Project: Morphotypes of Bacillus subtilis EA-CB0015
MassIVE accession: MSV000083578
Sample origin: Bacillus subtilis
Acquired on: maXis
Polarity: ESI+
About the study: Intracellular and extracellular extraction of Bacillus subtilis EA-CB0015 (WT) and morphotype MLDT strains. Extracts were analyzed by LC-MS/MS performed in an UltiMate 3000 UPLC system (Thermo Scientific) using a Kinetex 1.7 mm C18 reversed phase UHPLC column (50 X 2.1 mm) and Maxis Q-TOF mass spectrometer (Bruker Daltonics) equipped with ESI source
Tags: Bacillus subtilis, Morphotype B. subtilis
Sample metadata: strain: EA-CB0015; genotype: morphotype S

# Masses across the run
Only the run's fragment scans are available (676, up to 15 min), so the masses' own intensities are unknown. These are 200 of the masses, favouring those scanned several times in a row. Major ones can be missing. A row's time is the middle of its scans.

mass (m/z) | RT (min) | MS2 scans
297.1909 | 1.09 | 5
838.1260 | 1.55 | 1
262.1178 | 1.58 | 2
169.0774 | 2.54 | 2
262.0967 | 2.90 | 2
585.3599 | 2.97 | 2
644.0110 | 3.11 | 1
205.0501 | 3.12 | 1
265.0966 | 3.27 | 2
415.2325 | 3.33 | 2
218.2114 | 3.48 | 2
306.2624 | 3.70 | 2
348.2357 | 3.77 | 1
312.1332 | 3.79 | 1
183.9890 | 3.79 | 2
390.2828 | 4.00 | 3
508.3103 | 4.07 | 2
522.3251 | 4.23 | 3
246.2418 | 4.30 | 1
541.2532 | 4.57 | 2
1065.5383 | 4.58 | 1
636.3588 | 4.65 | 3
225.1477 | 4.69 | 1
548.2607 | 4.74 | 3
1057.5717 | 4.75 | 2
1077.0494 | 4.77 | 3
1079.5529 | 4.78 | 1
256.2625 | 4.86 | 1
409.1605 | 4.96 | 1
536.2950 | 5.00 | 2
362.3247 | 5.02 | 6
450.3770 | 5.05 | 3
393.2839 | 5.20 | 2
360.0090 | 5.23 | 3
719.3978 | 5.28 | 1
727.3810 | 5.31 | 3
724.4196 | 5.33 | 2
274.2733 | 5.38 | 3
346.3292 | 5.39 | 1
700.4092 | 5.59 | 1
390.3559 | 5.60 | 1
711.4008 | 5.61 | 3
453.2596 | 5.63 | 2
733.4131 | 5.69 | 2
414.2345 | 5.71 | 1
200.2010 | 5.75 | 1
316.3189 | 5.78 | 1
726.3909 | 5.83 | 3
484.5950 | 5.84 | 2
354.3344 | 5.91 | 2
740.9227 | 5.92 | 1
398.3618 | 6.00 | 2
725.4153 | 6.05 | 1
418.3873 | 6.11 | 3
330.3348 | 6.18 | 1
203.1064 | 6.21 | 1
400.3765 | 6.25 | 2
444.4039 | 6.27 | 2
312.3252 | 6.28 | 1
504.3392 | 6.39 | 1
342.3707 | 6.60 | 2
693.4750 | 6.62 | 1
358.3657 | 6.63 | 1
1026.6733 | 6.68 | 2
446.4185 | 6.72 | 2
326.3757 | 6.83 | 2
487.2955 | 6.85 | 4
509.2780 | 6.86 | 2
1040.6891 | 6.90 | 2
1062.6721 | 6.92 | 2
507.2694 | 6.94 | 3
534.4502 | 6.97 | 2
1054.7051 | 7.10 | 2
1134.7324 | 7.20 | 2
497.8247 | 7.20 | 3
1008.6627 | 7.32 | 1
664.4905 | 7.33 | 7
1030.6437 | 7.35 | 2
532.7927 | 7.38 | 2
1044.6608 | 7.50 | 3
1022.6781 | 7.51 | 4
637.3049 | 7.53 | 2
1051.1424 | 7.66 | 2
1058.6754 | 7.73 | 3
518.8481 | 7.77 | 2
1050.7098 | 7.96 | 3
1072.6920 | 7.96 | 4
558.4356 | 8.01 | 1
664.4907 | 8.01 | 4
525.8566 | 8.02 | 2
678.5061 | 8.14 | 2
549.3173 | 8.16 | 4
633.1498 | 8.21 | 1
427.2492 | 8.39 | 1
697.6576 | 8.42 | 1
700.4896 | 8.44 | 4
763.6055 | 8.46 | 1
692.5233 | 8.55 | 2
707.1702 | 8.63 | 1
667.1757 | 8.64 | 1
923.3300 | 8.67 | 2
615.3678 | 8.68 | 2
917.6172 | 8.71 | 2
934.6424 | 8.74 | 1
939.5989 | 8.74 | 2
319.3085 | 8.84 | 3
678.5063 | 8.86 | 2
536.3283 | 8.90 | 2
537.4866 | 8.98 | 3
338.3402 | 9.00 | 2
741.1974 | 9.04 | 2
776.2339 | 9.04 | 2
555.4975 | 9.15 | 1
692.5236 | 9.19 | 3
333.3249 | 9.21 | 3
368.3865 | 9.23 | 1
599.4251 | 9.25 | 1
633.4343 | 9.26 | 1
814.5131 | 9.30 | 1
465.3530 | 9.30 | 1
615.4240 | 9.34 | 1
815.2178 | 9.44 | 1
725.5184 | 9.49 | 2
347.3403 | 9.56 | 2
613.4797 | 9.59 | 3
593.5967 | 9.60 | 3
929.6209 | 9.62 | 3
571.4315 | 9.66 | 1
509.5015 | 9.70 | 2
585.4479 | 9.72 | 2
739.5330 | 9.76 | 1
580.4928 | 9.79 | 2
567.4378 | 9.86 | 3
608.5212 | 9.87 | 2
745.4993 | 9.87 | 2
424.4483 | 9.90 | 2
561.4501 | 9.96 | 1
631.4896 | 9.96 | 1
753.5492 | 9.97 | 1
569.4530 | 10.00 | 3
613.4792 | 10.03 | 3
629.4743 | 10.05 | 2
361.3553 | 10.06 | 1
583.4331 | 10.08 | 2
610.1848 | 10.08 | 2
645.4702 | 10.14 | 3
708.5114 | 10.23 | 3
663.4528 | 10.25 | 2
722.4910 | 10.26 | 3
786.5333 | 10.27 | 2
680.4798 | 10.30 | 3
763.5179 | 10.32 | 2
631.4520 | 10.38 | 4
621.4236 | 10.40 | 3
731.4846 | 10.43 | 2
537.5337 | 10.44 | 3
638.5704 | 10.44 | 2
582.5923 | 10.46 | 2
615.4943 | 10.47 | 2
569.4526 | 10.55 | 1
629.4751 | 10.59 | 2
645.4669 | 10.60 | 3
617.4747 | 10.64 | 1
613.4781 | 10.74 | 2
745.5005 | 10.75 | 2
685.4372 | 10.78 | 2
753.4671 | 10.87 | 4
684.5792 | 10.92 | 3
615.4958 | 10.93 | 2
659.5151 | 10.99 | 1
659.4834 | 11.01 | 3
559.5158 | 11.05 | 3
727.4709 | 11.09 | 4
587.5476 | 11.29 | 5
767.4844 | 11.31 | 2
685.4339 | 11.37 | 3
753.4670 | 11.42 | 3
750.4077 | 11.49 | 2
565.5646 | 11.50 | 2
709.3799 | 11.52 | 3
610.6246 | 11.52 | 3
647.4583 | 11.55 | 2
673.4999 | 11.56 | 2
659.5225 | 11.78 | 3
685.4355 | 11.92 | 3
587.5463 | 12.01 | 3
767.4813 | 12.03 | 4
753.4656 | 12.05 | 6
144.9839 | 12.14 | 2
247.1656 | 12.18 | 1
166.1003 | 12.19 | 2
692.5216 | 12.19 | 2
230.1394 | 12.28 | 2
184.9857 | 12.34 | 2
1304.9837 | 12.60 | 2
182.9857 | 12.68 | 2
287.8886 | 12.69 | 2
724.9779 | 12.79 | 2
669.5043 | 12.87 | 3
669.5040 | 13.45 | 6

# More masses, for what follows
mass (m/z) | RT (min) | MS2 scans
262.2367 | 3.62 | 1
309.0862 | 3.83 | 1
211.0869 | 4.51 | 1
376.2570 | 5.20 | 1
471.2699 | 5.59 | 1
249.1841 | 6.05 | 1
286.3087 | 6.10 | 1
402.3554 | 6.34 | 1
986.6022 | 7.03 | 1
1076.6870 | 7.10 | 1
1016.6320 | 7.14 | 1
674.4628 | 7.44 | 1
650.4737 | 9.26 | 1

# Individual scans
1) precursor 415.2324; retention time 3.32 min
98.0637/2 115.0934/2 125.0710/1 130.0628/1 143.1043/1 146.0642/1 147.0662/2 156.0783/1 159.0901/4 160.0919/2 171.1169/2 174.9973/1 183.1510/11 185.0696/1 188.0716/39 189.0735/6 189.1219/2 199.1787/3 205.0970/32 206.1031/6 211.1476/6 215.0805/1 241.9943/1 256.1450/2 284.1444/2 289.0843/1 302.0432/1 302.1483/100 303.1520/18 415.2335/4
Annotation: [M+H]+ of C22H30N4O4; a weak lead is CCC(C)C(N)C(=O)N1CCCC1C(=O)NC(Cc1c[nH]c2ccccc12)C(=O)O or something close to it. Confidence 0.52.
Chance of each structure for C22H30N4O4 [M+H]+:
- CCC(C)C(N)C(=O)N1CCCC1C(=O)NC(Cc1c[nH]c2ccccc12)C(=O)O: 0.24
- CC(C)CC(N)C(=O)N1CCCC1C(=O)NC(Cc1c[nH]c2ccccc12)C(=O)O: 0.16
- other: 0.60
Annotated peaks:
- 415.2335 C22H31N4O4+ precursor
- 302.1483 C16H20N3O3+
- 211.1476 C16H19+
- 205.0970 C11H13N2O2+
- 188.0716 C11H10NO2+
- 183.1510 C10H19N2O+

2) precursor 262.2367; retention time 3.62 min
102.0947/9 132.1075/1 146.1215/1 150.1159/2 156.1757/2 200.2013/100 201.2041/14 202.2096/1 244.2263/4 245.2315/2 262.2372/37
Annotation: Tentatively 2-[2-(2-hydroxyethoxy)ethyl-octylamino]ethanol, CCCCCCCCN(CCO)CCOCCO (C14H31NO3, [M+H]+). Confidence 0.59.
Chance of each structure for C14H31NO3 [M+H]+:
- 2-[2-(2-hydroxyethoxy)ethyl-octylamino]ethanol, CCCCCCCCN(CCO)CCOCCO: 0.59
- other: 0.41
Annotated peaks:
- 262.2372 C14H32NO3+ precursor
- 244.2263 C14H30NO2+ (loss of H2O)
- 200.2013 C12H26NO+ (loss of C2H6O2)

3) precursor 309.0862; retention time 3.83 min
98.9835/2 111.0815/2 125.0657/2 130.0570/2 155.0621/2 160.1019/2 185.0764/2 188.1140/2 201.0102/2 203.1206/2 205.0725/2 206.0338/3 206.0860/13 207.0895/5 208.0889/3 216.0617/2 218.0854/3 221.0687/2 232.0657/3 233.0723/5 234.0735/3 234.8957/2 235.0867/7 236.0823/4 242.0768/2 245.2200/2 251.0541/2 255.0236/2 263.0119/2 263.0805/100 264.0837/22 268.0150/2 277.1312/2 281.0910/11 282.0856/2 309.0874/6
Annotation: [M+H]+ of C17H12N2O4, probably Flazin, O=C(O)c1cc2c([nH]c3ccccc32)c(-c2ccc(CO)o2)n1. Confidence 0.79.
Chance of each structure for C17H12N2O4 [M+H]+:
- Flazin, O=C(O)c1cc2c([nH]c3ccccc32)c(-c2ccc(CO)o2)n1: 0.79
- other: 0.21
Annotated peaks:
- 309.0874 C17H13N2O4+ precursor
- 281.0910 C16H13N2O3+ (loss of CO)
- 263.0805 C16H11N2O2+ (loss of CH2O2)
- 235.0867 C15H11N2O+ (loss of C2H2O3)
- 233.0723 C15H9N2O+ (loss of C2H4O3)

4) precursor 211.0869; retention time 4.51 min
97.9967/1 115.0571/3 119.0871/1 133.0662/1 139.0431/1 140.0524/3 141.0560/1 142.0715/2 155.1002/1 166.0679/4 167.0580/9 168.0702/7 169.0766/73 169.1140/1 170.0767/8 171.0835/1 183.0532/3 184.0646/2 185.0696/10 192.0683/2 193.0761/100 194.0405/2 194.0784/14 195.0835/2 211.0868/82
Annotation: [M+H]+, C13H10N2O, CC(=O)c1nccc2c1[nH]c1ccccc12, 1-acetyl beta carboline [level 2] Stereochemistry is not determined.
Annotated peaks:
- 211.0868 C13H11N2O+ precursor
- 193.0761 C13H9N2+ (loss of H2O)
- 169.0766 C11H9N2+ (loss of C2H2O)

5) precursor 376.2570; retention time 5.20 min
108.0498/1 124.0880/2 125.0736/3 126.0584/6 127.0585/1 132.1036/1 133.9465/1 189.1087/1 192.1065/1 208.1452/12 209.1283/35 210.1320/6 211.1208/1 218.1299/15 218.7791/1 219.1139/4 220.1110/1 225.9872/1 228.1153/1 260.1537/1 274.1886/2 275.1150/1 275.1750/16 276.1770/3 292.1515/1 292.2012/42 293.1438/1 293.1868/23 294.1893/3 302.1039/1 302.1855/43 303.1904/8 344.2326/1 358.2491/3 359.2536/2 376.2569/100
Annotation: [M+H]+ of C21H33N3O3, probably CC(C)(C)C(=O)Nc1cc(NC(=O)C(C)(C)C)cc(NC(=O)C(C)(C)C)c1. Confidence 0.70.
Chance of each structure for C21H33N3O3 [M+H]+:
- CC(C)(C)C(=O)Nc1cc(NC(=O)C(C)(C)C)cc(NC(=O)C(C)(C)C)c1: 0.70
- other: 0.30
Annotated peaks:
- 376.2569 C21H34N3O3+ precursor
- 358.2491 C21H32N3O2+ (loss of H2O)
- 302.1855 C17H24N3O2+ (loss of C4H10O)
- 293.1868 C16H25N2O3+ (loss of C5H9N)
- 292.2012 C16H26N3O2+ (*Nc1cc(NC(=O)C(C)(C)C)cc(NC(=O)C(C)(C)C)c1)
- 275.1750 C16H23N2O2+ (*c1cc(NC(=O)C(C)(C)C)cc(NC(=O)C(C)(C)C)c1)
- 219.1139 C12H15N2O2+
- 218.1299 C12H16N3O+
- 209.1283 C11H17N2O2+
- 208.1452 C11H18N3O+
- 124.0880 C6H10N3+

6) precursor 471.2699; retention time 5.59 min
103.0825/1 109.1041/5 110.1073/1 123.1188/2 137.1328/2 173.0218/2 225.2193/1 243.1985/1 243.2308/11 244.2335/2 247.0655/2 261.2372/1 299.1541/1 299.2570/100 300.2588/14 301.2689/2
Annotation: [M+H]+ of LPG 15:0, C21H43O9P. Confidence 0.93.
Annotated peaks:
- 299.2570 C18H35O3+
- 243.2308 C15H31O2+

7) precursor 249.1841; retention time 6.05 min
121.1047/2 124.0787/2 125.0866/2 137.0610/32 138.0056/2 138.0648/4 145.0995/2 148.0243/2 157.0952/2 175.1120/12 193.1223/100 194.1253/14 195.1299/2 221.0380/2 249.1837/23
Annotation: [M+H]+ of C16H24O2, probably 3',5'-Bis(tert-butyl)-4'-hydroxyacetophenone, CC(=O)c1cc(C(C)(C)C)c(O)c(C(C)(C)C)c1. Confidence 0.85.
Chance of each structure for C16H24O2 [M+H]+:
- 3',5'-Bis(tert-butyl)-4'-hydroxyacetophenone, CC(=O)c1cc(C(C)(C)C)c(O)c(C(C)(C)C)c1: 0.85
- 1-(3,5-dibutyl-4-hydroxyphenyl)ethanone, CCCCc1cc(C(C)=O)cc(CCCC)c1O: 0.04
- other: 0.11
Annotated peaks:
- 249.1837 C16H25O2+ precursor
- 193.1223 C12H17O2+ (*c1cc(C(C)=O)cc(C(C)(C)C)c1O)
- 175.1120 C12H15O+ (loss of C4H10O)
- 137.0610 C8H9O2+

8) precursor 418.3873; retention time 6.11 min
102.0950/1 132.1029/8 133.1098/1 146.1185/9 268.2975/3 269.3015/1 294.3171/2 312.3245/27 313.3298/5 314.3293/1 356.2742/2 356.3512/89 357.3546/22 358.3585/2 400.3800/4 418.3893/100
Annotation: [M+H]+ of C24H51NO4; a weak lead is CCCCCCCCCCCCCCCCN(CCOCCO)CCOCCO or something close to it. Confidence 0.66.
Annotated peaks:
- 418.3893 C24H52NO4+ precursor
- 400.3800 C24H50NO3+ (loss of H2O)
- 356.3512 C22H46NO2+ (loss of C2H6O2)
- 312.3245 C20H42NO+
- 146.1185 C7H16NO2+
- 132.1029 C6H14NO2+

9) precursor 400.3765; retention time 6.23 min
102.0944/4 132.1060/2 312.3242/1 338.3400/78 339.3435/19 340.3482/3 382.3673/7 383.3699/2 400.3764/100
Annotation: Likely CCCCCCCCC=CCCCCCCCCN(CCO)CCOCCO or a close isomer (C24H49NO3, [M+H]+). Confidence 0.71.
Annotated peaks:
- 400.3764 C24H50NO3+ precursor
- 382.3673 C24H48NO2+ (loss of H2O)
- 338.3400 C22H44NO+ (loss of C2H6O2)

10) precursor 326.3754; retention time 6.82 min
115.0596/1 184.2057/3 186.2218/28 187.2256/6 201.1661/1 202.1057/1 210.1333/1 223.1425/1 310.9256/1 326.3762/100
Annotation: Didecyl-dimethylammonium, CCCCCCCCCC[N+](C)(C)CCCCCCCCCC or a close isomer (C22H48N, [M]+). Confidence 0.96.
Annotated peaks:
- 326.3762 C22H48N+ precursor
- 186.2218 C12H28N+
- 184.2057 C12H26N+

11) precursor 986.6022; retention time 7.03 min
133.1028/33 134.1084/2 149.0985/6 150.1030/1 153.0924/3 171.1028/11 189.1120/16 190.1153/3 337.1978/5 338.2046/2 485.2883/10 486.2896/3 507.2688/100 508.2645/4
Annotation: Tentatively CCCc1ccc(C2OC(C(O)CO)C3OC(c4ccc(CCC)cc4)OC(CCC)C3O2)cc1 (C29H40O6, [2M+NH4]+). This ion alone may not settle the call. Confidence 0.69.
Annotated peaks:
- 507.2688 C38H35O+
- 337.1978 C26H25+
- 189.1120 C9H17O4+
- 171.1028 C9H15O3+
- 133.1028 C10H13+

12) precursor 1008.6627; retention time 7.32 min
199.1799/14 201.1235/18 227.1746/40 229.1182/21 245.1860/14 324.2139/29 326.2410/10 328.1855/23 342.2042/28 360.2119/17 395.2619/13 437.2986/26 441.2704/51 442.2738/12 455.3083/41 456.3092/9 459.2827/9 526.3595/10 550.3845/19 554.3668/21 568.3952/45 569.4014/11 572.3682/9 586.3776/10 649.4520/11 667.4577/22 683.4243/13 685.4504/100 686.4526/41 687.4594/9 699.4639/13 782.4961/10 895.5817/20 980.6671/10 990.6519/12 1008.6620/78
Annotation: Likely Surfactin A, CC(C)CCCCCCCC1CC(=O)NC(CCC(=O)O)C(=O)NC(CC(C)C)C(=O)NC(CC(C)C)C(=O)NC(C(C)C)C(=O)NC(CC(=O)O)C(=O)NC(CC(C)C)C(=O)NC(CC(C)C)C(=O)O1 or a close isomer (C51H89N7O13, [M+H]+). Confidence 0.89.
Chance of each structure for C51H89N7O13 [M+H]+:
- Surfactin A, CC(C)CCCCCCCC1CC(=O)NC(CCC(=O)O)C(=O)NC(CC(C)C)C(=O)NC(CC(C)C)C(=O)NC(C(C)C)C(=O)NC(CC(=O)O)C(=O)NC(CC(C)C)C(=O)NC(CC(C)C)C(=O)O1: 0.13
- CCC(C)CCCCCCC1CC(=O)NC(CCC(=O)O)C(=O)NC(CC(C)C)C(=O)NC(CC(C)C)C(=O)NC(C(C)C)C(=O)NC(CC(=O)O)C(=O)NC(CC(C)C)C(=O)NC(CC(C)C)C(=O)O1: 0.07
- CCC(C)C1NC(=O)C(CC(C)C)NC(=O)C(CC(=O)O)NC(=O)C(C(C)C)NC(=O)C(CC(C)C)NC(=O)C(CC(C)C)NC(=O)C(CCC(=O)O)NC(=O)CC(CCCCCCCC(C)C)OC1=O: 0.05
- other: 0.75
Annotated peaks:
- 1008.6620 C51H90N7O13+ precursor
- 990.6519 C51H88N7O12+ (loss of H2O)
- 980.6671 C50H90N7O12+ (loss of CO)
- 326.2410 C12H32N5O5+
- 245.1860 C12H25N2O3+
- 201.1235 C9H17N2O3+

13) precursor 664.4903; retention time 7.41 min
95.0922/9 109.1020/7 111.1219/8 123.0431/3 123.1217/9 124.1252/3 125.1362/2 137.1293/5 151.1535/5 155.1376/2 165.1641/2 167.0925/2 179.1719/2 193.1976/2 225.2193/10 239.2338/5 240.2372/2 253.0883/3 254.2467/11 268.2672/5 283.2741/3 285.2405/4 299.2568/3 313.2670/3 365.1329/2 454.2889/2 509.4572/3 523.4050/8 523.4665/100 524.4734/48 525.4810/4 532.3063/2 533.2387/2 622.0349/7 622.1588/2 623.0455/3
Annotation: [M+H]+ of PE 30:0, C35H70NO8P. Confidence 0.94.
Annotated peaks:
- 254.2467 C16H32NO+
- 109.1020 C8H13+

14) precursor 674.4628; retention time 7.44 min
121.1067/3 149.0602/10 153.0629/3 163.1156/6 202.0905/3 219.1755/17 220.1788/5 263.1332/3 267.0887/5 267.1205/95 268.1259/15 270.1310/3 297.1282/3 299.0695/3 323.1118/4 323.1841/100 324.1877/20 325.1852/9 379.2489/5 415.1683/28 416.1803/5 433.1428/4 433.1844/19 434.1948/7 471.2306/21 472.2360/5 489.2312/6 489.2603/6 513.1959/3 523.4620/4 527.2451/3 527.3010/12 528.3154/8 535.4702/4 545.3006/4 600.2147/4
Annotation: [M+NH4]+ of C39H60O8, probably CC(C)(C)c1cc(CCC(=O)OCC(CO)(CO)COC(=O)CCc2cc(C(C)(C)C)c(O)c(C(C)(C)C)c2)cc(C(C)(C)C)c1O.

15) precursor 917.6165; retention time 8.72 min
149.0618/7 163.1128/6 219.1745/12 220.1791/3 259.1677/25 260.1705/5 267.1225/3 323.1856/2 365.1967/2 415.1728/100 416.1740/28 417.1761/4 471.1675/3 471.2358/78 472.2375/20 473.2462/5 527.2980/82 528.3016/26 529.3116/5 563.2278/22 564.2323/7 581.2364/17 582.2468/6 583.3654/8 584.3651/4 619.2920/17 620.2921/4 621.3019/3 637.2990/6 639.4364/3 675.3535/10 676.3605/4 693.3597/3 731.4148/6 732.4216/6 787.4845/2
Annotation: Tentatively CC(C)(C)c1cc(CCC(=O)OCC(CO)(COC(=O)CCc2cc(C(C)(C)C)c(O)c(C(C)(C)C)c2)COC(=O)CCc2cc(C(C)(C)C)c(O)c(C(C)(C)C)c2)cc(C(C)(C)C)c1O (C56H84O10, [M+H]+). This scan alone may not settle the call. Confidence 0.67.
Chance of each structure for C56H84O10 [M+H]+:
- CC(C)(C)c1cc(CCC(=O)OCC(CO)(COC(=O)CCc2cc(C(C)(C)C)c(O)c(C(C)(C)C)c2)COC(=O)CCc2cc(C(C)(C)C)c(O)c(C(C)(C)C)c2)cc(C(C)(C)C)c1O: 0.67
- other: 0.33
Annotated peaks:
- 731.4148 C44H59O9+
- 675.3535 C40H51O9+
- 637.2990 C36H45O10+
- 619.2920 C36H43O9+
- 583.3654 C35H51O7+
- 581.2364 C32H37O10+
- 563.2278 C32H35O9+
- 527.2980 C31H43O7+
- 473.2462 C34H33O2+
- 259.1677 C17H23O2+
- 219.1745 C15H23O+
- 163.1128 C11H15O+

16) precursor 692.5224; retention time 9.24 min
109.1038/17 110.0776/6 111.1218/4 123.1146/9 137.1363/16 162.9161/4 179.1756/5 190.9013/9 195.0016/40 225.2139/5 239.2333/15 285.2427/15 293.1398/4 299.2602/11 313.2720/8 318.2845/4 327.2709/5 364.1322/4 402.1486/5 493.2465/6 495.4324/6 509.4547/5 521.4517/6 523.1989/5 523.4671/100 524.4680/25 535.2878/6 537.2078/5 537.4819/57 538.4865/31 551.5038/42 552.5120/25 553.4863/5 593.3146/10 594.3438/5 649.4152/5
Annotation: phosphatidylethanolamine; PE 32:0; C37H74NO8P; [M+H]+.
Annotated peaks:
- 553.4863 C34H65O5+
- 551.5038 C35H67O4+
- 538.4865 C33H64NO4+
- 509.4547 C32H61O4+
- 327.2709 C23H35O+
- 313.2720 C19H37O3+
- 299.2602 C18H35O3+
- 293.1398 C16H21O5+
- 285.2427 C17H33O3+

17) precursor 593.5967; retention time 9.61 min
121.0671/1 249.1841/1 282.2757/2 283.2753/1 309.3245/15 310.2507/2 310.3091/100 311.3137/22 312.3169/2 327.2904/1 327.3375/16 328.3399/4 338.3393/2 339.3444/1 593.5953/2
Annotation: Likely CCCCCCCCCCCCCCCCCC(=O)NCCNC(=O)CCCCCCCCCCCCCCCCC or a close isomer (C38H76N2O2, [M+H]+). Confidence 0.75.
Annotated peaks:
- 593.5953 C38H77N2O2+ precursor
- 327.3375 C20H43N2O+
- 310.3091 C20H40NO+
- 309.3245 C20H41N2+

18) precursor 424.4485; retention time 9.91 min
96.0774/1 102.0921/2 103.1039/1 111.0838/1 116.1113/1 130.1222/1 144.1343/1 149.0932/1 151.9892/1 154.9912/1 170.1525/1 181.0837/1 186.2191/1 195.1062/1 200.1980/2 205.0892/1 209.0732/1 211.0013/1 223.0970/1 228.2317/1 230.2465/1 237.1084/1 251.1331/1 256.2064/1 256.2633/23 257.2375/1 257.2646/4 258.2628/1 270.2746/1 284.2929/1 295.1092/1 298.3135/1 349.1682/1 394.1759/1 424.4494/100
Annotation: [M+H]+ of C28H57NO; a weak lead is N-dodecylhexadecanamide, CCCCCCCCCCCCCCCC(=O)NCCCCCCCCCCCC or something close to it. This scan alone may not settle the call. Confidence 0.66.
Annotated peaks:
- 424.4494 C28H58NO+ precursor
- 256.2633 C16H34NO+
- 130.1222 C7H16NO+
- 102.0921 C5H12NO+

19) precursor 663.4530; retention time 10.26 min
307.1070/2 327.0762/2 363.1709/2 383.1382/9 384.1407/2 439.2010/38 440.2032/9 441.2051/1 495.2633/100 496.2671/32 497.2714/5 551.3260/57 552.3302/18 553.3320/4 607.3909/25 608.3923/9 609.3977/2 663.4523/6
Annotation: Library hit: Tris(2,4-di-tert-butylphenyl)phosphate; C42H63O4P; [M+H]+; CC(C)(C)c1ccc(OP(=O)(Oc2ccc(C(C)(C)C)cc2C(C)(C)C)Oc2ccc(C(C)(C)C)cc2C(C)(C)C)c(C(C)(C)C)c1. No standard was run, so an isomer is possible.
Annotated peaks:
- 663.4523 C42H64O4P+ precursor
- 607.3909 C38H56O4P+ (loss of C4H8)
- 551.3260 C34H48O4P+
- 495.2633 C30H40O4P+
- 439.2010 C26H32O4P+
- 327.0762 C18H16O4P+

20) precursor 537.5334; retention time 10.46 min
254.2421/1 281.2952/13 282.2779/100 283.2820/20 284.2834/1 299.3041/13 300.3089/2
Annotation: [M+H]+ of C34H68N2O2; a weak lead is N-[2-(hexadecanoylamino)ethyl]hexadecanamide, CCCCCCCCCCCCCCCC(=O)NCCNC(=O)CCCCCCCCCCCCCCC or something close to it. Confidence 0.68. Class: Fatty Acyls.
Annotated peaks:
- 299.3041 C18H39N2O+
- 282.2779 C18H36NO+
- 281.2952 C18H37N2+

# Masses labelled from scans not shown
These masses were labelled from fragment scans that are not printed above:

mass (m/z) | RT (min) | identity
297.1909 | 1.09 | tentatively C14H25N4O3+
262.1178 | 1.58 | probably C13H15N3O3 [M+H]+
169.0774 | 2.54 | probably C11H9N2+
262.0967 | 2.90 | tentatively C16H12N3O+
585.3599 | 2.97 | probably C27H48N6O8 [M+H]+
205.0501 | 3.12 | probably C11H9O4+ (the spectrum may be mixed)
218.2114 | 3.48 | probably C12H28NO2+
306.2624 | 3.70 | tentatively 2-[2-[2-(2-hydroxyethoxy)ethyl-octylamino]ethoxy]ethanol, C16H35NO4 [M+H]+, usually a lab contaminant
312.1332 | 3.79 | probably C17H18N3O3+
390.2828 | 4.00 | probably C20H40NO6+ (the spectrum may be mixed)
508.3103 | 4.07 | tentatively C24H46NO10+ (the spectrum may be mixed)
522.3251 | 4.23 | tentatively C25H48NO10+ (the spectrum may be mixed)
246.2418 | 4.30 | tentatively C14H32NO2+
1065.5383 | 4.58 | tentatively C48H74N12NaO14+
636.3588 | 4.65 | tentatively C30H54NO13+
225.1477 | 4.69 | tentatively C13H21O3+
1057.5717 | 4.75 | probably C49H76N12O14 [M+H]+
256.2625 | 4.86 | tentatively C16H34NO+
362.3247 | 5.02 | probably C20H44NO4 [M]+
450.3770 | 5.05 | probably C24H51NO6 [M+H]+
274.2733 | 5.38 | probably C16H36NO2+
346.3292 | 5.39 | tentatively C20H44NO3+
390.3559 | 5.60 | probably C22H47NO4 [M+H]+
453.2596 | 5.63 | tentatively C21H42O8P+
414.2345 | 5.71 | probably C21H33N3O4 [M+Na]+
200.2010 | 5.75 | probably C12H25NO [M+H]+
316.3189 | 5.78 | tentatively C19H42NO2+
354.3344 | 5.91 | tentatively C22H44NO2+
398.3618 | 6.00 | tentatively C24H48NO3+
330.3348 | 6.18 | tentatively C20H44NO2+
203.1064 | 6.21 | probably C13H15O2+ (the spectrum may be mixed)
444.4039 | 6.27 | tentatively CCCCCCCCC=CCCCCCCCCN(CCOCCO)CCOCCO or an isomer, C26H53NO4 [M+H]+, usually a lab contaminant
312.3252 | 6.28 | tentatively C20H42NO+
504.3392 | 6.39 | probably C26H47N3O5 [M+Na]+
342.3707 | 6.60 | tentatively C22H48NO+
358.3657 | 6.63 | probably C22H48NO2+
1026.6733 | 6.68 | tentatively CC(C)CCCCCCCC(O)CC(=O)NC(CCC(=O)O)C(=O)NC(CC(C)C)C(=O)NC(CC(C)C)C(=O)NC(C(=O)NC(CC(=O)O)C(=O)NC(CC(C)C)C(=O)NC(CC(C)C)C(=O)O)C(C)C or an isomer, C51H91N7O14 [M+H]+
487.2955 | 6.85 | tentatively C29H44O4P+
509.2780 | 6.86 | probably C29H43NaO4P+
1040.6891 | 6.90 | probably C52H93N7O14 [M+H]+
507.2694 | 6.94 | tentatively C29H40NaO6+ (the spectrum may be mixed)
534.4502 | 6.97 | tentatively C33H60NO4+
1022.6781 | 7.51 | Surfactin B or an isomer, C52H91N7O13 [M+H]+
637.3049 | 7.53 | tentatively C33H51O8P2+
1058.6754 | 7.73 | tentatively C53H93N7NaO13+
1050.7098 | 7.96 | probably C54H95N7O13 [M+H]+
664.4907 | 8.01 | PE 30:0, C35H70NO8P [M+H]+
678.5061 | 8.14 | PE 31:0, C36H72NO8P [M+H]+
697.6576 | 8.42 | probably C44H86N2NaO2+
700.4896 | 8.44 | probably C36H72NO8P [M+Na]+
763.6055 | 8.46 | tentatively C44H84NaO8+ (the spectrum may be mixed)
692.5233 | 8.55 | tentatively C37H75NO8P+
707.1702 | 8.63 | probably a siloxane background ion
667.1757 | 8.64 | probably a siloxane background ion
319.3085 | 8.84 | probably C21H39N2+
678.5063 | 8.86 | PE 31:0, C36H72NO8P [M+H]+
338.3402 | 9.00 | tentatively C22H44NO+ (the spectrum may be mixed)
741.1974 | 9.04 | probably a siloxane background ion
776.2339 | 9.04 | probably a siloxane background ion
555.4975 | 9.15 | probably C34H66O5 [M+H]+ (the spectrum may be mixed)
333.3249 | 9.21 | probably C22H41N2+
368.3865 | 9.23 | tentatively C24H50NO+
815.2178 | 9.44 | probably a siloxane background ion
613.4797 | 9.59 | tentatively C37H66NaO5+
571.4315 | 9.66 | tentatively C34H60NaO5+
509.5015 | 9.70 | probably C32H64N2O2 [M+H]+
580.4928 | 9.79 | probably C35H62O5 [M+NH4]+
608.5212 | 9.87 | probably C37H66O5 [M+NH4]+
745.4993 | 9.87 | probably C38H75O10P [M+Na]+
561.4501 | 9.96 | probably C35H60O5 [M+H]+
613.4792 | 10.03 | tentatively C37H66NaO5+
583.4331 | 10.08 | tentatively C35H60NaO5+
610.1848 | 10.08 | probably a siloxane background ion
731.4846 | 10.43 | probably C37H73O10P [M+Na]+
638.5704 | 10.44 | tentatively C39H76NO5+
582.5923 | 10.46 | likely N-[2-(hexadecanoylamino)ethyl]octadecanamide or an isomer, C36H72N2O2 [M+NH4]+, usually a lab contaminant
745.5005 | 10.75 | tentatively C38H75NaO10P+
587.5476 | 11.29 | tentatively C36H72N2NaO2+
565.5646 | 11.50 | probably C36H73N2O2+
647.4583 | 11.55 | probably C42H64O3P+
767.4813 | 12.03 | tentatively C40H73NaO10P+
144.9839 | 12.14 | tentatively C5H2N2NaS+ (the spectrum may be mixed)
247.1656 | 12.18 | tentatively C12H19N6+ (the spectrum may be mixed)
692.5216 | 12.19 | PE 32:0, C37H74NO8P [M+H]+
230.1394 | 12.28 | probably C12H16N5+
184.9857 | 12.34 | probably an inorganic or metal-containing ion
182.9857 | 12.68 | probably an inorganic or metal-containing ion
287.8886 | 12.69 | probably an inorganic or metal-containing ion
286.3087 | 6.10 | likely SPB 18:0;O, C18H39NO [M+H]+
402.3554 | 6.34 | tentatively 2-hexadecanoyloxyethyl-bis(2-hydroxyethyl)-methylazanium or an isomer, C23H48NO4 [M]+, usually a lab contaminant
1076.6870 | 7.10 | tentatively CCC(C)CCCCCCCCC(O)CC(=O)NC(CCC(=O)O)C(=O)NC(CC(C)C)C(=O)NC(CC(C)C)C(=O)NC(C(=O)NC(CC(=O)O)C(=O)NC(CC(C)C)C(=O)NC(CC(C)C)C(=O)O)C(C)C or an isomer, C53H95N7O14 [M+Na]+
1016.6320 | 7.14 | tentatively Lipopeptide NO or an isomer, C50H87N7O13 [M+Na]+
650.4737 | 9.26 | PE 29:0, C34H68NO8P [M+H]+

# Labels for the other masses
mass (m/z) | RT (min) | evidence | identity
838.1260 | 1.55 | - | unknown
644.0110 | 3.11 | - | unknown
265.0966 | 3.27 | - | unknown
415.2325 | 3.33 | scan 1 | tentatively CCC(C)C(N)C(=O)N1CCCC1C(=O)NC(Cc1c[nH]c2ccccc12)C(=O)O or an isomer, C22H30N4O4 [M+H]+
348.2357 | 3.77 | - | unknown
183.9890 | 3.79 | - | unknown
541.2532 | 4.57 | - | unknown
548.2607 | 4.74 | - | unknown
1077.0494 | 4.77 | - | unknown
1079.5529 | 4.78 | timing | probably [M+Na]+ of the molecule that gives 1057.5717 (C49H76N12O14)
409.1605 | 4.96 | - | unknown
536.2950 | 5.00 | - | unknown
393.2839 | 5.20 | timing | probably [M+NH4]+ of the molecule that gives 376.2570 (C21H33N3O3), usually a lab contaminant
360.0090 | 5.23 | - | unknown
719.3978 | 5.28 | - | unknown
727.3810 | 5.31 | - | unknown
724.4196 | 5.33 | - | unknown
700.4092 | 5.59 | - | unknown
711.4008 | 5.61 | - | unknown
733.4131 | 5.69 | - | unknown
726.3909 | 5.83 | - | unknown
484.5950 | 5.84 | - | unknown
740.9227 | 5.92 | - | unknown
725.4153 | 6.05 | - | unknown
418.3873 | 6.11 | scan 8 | tentatively CCCCCCCCCCCCCCCCN(CCOCCO)CCOCCO or an isomer, C24H51NO4 [M+H]+, usually a lab contaminant
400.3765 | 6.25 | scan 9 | likely CCCCCCCCC=CCCCCCCCCN(CCO)CCOCCO or an isomer, C24H49NO3 [M+H]+, usually a lab contaminant
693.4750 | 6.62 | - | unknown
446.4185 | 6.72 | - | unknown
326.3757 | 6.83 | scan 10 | Didecyl-dimethylammonium or an isomer, C22H48N [M]+, usually a lab contaminant
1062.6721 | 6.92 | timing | probably [M+Na]+ of the molecule that gives 1040.6891 (C52H93N7O14)
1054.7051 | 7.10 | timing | probably [M+H]+ of the molecule that gives 1076.6870 (C53H95N7O14)
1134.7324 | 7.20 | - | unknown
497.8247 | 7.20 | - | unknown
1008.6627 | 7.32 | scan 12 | likely Surfactin A or an isomer, C51H89N7O13 [M+H]+
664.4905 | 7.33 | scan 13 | PE 30:0, C35H70NO8P [M+H]+
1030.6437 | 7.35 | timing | probably [M+Na]+ of the molecule that gives 1008.6627 (likely Surfactin A or an isomer)
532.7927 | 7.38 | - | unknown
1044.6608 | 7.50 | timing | probably [M+Na]+ of the molecule that gives 1022.6781 (Surfactin B or an isomer)
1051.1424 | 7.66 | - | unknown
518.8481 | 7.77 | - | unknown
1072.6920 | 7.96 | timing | probably [M+Na]+ of the molecule that gives 1050.7098 (C54H95N7O13)
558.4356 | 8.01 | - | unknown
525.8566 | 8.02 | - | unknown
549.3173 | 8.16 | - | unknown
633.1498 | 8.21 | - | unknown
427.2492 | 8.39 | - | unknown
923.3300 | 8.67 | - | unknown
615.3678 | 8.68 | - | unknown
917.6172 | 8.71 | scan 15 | tentatively CC(C)(C)c1cc(CCC(=O)OCC(CO)(COC(=O)CCc2cc(C(C)(C)C)c(O)c(C(C)(C)C)c2)COC(=O)CCc2cc(C(C)(C)C)c(O)c(C(C)(C)C)c2)cc(C(C)(C)C)c1O, C56H84O10 [M+H]+, usually a lab contaminant
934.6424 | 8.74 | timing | probably [M+NH4]+ of the molecule that gives 917.6172 (C56H84O10), usually a lab contaminant
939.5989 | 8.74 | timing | probably [M+Na]+ of the molecule that gives 917.6172 (C56H84O10), usually a lab contaminant
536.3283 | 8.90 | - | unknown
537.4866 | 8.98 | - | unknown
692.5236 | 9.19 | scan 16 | PE 32:0, C37H74NO8P [M+H]+
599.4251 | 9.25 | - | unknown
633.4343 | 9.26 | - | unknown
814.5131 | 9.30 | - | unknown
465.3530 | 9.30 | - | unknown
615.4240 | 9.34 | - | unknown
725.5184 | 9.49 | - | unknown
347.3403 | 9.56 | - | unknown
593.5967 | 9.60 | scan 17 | likely CCCCCCCCCCCCCCCCCC(=O)NCCNC(=O)CCCCCCCCCCCCCCCCC or an isomer, C38H76N2O2 [M+H]+, usually a lab contaminant
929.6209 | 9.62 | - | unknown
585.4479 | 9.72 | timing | probably [M+Na]+ of the molecule that gives 580.4928 (C35H62O5)
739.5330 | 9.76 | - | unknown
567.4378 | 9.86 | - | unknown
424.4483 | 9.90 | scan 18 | tentatively N-dodecylhexadecanamide or an isomer, C28H57NO [M+H]+, usually a lab contaminant
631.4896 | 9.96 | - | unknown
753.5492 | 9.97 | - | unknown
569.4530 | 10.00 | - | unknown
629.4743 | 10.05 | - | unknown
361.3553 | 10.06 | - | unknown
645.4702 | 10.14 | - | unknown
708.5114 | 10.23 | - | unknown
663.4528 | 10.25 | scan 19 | putatively Tris(2,4-di-tert-butylphenyl)phosphate, C42H63O4P [M+H]+, usually a lab contaminant
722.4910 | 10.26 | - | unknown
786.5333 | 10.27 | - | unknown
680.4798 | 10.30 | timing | probably [M+NH4]+ of the molecule that gives 663.4528 (putatively Tris(2,4-di-tert-butylphenyl)phosphate), usually a lab contaminant
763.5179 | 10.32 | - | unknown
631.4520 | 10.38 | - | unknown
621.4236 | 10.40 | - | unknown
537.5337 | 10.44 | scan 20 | tentatively N-[2-(hexadecanoylamino)ethyl]hexadecanamide or an isomer, C34H68N2O2 [M+H]+, usually a lab contaminant
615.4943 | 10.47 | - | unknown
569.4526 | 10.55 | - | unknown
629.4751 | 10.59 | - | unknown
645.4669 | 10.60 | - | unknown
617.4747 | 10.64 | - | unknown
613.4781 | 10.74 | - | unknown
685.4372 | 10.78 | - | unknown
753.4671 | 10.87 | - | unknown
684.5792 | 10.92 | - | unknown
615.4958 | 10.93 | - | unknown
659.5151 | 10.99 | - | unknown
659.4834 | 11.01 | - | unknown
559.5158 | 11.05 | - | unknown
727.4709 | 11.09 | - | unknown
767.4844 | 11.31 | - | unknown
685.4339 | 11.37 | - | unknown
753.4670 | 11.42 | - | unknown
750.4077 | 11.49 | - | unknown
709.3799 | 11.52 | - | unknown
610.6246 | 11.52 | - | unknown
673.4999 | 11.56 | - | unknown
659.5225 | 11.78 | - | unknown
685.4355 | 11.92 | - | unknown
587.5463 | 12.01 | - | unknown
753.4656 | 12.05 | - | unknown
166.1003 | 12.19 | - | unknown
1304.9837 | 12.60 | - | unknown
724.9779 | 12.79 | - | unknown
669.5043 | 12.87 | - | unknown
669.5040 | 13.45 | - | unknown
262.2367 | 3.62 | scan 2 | tentatively 2-[2-(2-hydroxyethoxy)ethyl-octylamino]ethanol, C14H31NO3 [M+H]+, usually a lab contaminant
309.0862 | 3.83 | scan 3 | likely Flazin, C17H12N2O4 [M+H]+
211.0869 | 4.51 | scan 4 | putatively 1-acetyl beta carboline, C13H10N2O [M+H]+
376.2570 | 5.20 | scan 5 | likely CC(C)(C)C(=O)Nc1cc(NC(=O)C(C)(C)C)cc(NC(=O)C(C)(C)C)c1, C21H33N3O3 [M+H]+, usually a lab contaminant
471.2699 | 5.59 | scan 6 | LPG 15:0, C21H43O9P [M+H]+
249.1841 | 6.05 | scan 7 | likely 3',5'-Bis(tert-butyl)-4'-hydroxyacetophenone, C16H24O2 [M+H]+, usually a lab contaminant
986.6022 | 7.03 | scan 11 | tentatively CCCc1ccc(C2OC(C(O)CO)C3OC(c4ccc(CCC)cc4)OC(CCC)C3O2)cc1, C29H40O6 [2M+NH4]+
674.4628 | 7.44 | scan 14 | likely CC(C)(C)c1cc(CCC(=O)OCC(CO)(CO)COC(=O)CCc2cc(C(C)(C)C)c(O)c(C(C)(C)C)c2)cc(C(C)(C)C)c1O, C39H60O8 [M+NH4]+, usually a lab contaminant

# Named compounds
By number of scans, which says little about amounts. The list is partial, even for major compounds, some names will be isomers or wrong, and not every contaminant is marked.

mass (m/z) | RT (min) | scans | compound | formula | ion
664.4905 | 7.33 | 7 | PE 30:0 | C35H70NO8P | [M+H]+
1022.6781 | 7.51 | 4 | Surfactin B or an isomer | C52H91N7O13 | [M+H]+
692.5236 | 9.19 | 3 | PE 32:0 | C37H74NO8P | [M+H]+
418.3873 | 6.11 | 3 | tentatively CCCCCCCCCCCCCCCCN(CCOCCO)CCOCCO or an isomer, usually a lab contaminant | C24H51NO4 | [M+H]+
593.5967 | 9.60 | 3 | likely CCCCCCCCCCCCCCCCCC(=O)NCCNC(=O)CCCCCCCCCCCCCCCCC or an isomer, usually a lab contaminant | C38H76N2O2 | [M+H]+
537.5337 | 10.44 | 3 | tentatively N-[2-(hexadecanoylamino)ethyl]hexadecanamide or an isomer, usually a lab contaminant | C34H68N2O2 | [M+H]+
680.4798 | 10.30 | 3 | putatively Tris(2,4-di-tert-butylphenyl)phosphate, usually a lab contaminant | C42H63O4P | probably [M+NH4]+
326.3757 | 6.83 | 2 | Didecyl-dimethylammonium or an isomer, usually a lab contaminant | C22H48N | [M]+
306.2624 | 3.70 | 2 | tentatively 2-[2-[2-(2-hydroxyethoxy)ethyl-octylamino]ethoxy]ethanol, usually a lab contaminant | C16H35NO4 | [M+H]+
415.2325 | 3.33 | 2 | tentatively CCC(C)C(N)C(=O)N1CCCC1C(=O)NC(Cc1c[nH]c2ccccc12)C(=O)O or an isomer | C22H30N4O4 | [M+H]+
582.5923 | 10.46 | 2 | likely N-[2-(hexadecanoylamino)ethyl]octadecanamide or an isomer, usually a lab contaminant | C36H72N2O2 | [M+NH4]+
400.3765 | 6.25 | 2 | likely CCCCCCCCC=CCCCCCCCCN(CCO)CCOCCO or an isomer, usually a lab contaminant | C24H49NO3 | [M+H]+
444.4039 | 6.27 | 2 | tentatively CCCCCCCCC=CCCCCCCCCN(CCOCCO)CCOCCO or an isomer, usually a lab contaminant | C26H53NO4 | [M+H]+
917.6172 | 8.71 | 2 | tentatively CC(C)(C)c1cc(CCC(=O)OCC(CO)(COC(=O)CCc2cc(C(C)(C)C)c(O)c(C(C)(C)C)c2)COC(=O)CCc2cc(C(C)(C)C)c(O)c(C(C)(C)C)c2)cc(C(C)(C)C)c1O, usually a lab contaminant | C56H84O10 | [M+H]+
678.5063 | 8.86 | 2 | PE 31:0 | C36H72NO8P | [M+H]+
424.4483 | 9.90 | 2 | tentatively N-dodecylhexadecanamide or an isomer, usually a lab contaminant | C28H57NO | [M+H]+
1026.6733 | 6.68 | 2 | tentatively CC(C)CCCCCCCC(O)CC(=O)NC(CCC(=O)O)C(=O)NC(CC(C)C)C(=O)NC(CC(C)C)C(=O)NC(C(=O)NC(CC(=O)O)C(=O)NC(CC(C)C)C(=O)NC(CC(C)C)C(=O)O)C(C)C or an isomer | C51H91N7O14 | [M+H]+
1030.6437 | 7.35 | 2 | likely Surfactin A or an isomer | C51H89N7O13 | probably [M+Na]+
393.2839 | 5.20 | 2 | likely CC(C)(C)C(=O)Nc1cc(NC(=O)C(C)(C)C)cc(NC(=O)C(C)(C)C)c1, usually a lab contaminant | C21H33N3O3 | probably [M+NH4]+
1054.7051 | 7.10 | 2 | tentatively CCC(C)CCCCCCCCC(O)CC(=O)NC(CCC(=O)O)C(=O)NC(CC(C)C)C(=O)NC(CC(C)C)C(=O)NC(C(=O)NC(CC(=O)O)C(=O)NC(CC(C)C)C(=O)NC(CC(C)C)C(=O)O)C(C)C or an isomer | C53H95N7O14 | probably [M+H]+
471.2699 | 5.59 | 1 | LPG 15:0 | C21H43O9P | [M+H]+
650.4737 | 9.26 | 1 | PE 29:0 | C34H68NO8P | [M+H]+
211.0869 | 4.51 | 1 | putatively 1-acetyl beta carboline | C13H10N2O | [M+H]+
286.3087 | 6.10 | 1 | likely SPB 18:0;O | C18H39NO | [M+H]+
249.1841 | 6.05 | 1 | likely 3',5'-Bis(tert-butyl)-4'-hydroxyacetophenone, usually a lab contaminant | C16H24O2 | [M+H]+
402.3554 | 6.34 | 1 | tentatively 2-hexadecanoyloxyethyl-bis(2-hydroxyethyl)-methylazanium or an isomer, usually a lab contaminant | C23H48NO4 | [M]+
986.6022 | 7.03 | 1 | tentatively CCCc1ccc(C2OC(C(O)CO)C3OC(c4ccc(CCC)cc4)OC(CCC)C3O2)cc1 | C29H40O6 | [2M+NH4]+
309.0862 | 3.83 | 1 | likely Flazin | C17H12N2O4 | [M+H]+
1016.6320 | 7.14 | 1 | tentatively Lipopeptide NO or an isomer | C50H87N7O13 | [M+Na]+
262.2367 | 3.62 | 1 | tentatively 2-[2-(2-hydroxyethoxy)ethyl-octylamino]ethanol, usually a lab contaminant | C14H31NO3 | [M+H]+
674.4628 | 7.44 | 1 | likely CC(C)(C)c1cc(CCC(=O)OCC(CO)(CO)COC(=O)CCc2cc(C(C)(C)C)c(O)c(C(C)(C)C)c2)cc(C(C)(C)C)c1O, usually a lab contaminant | C39H60O8 | [M+NH4]+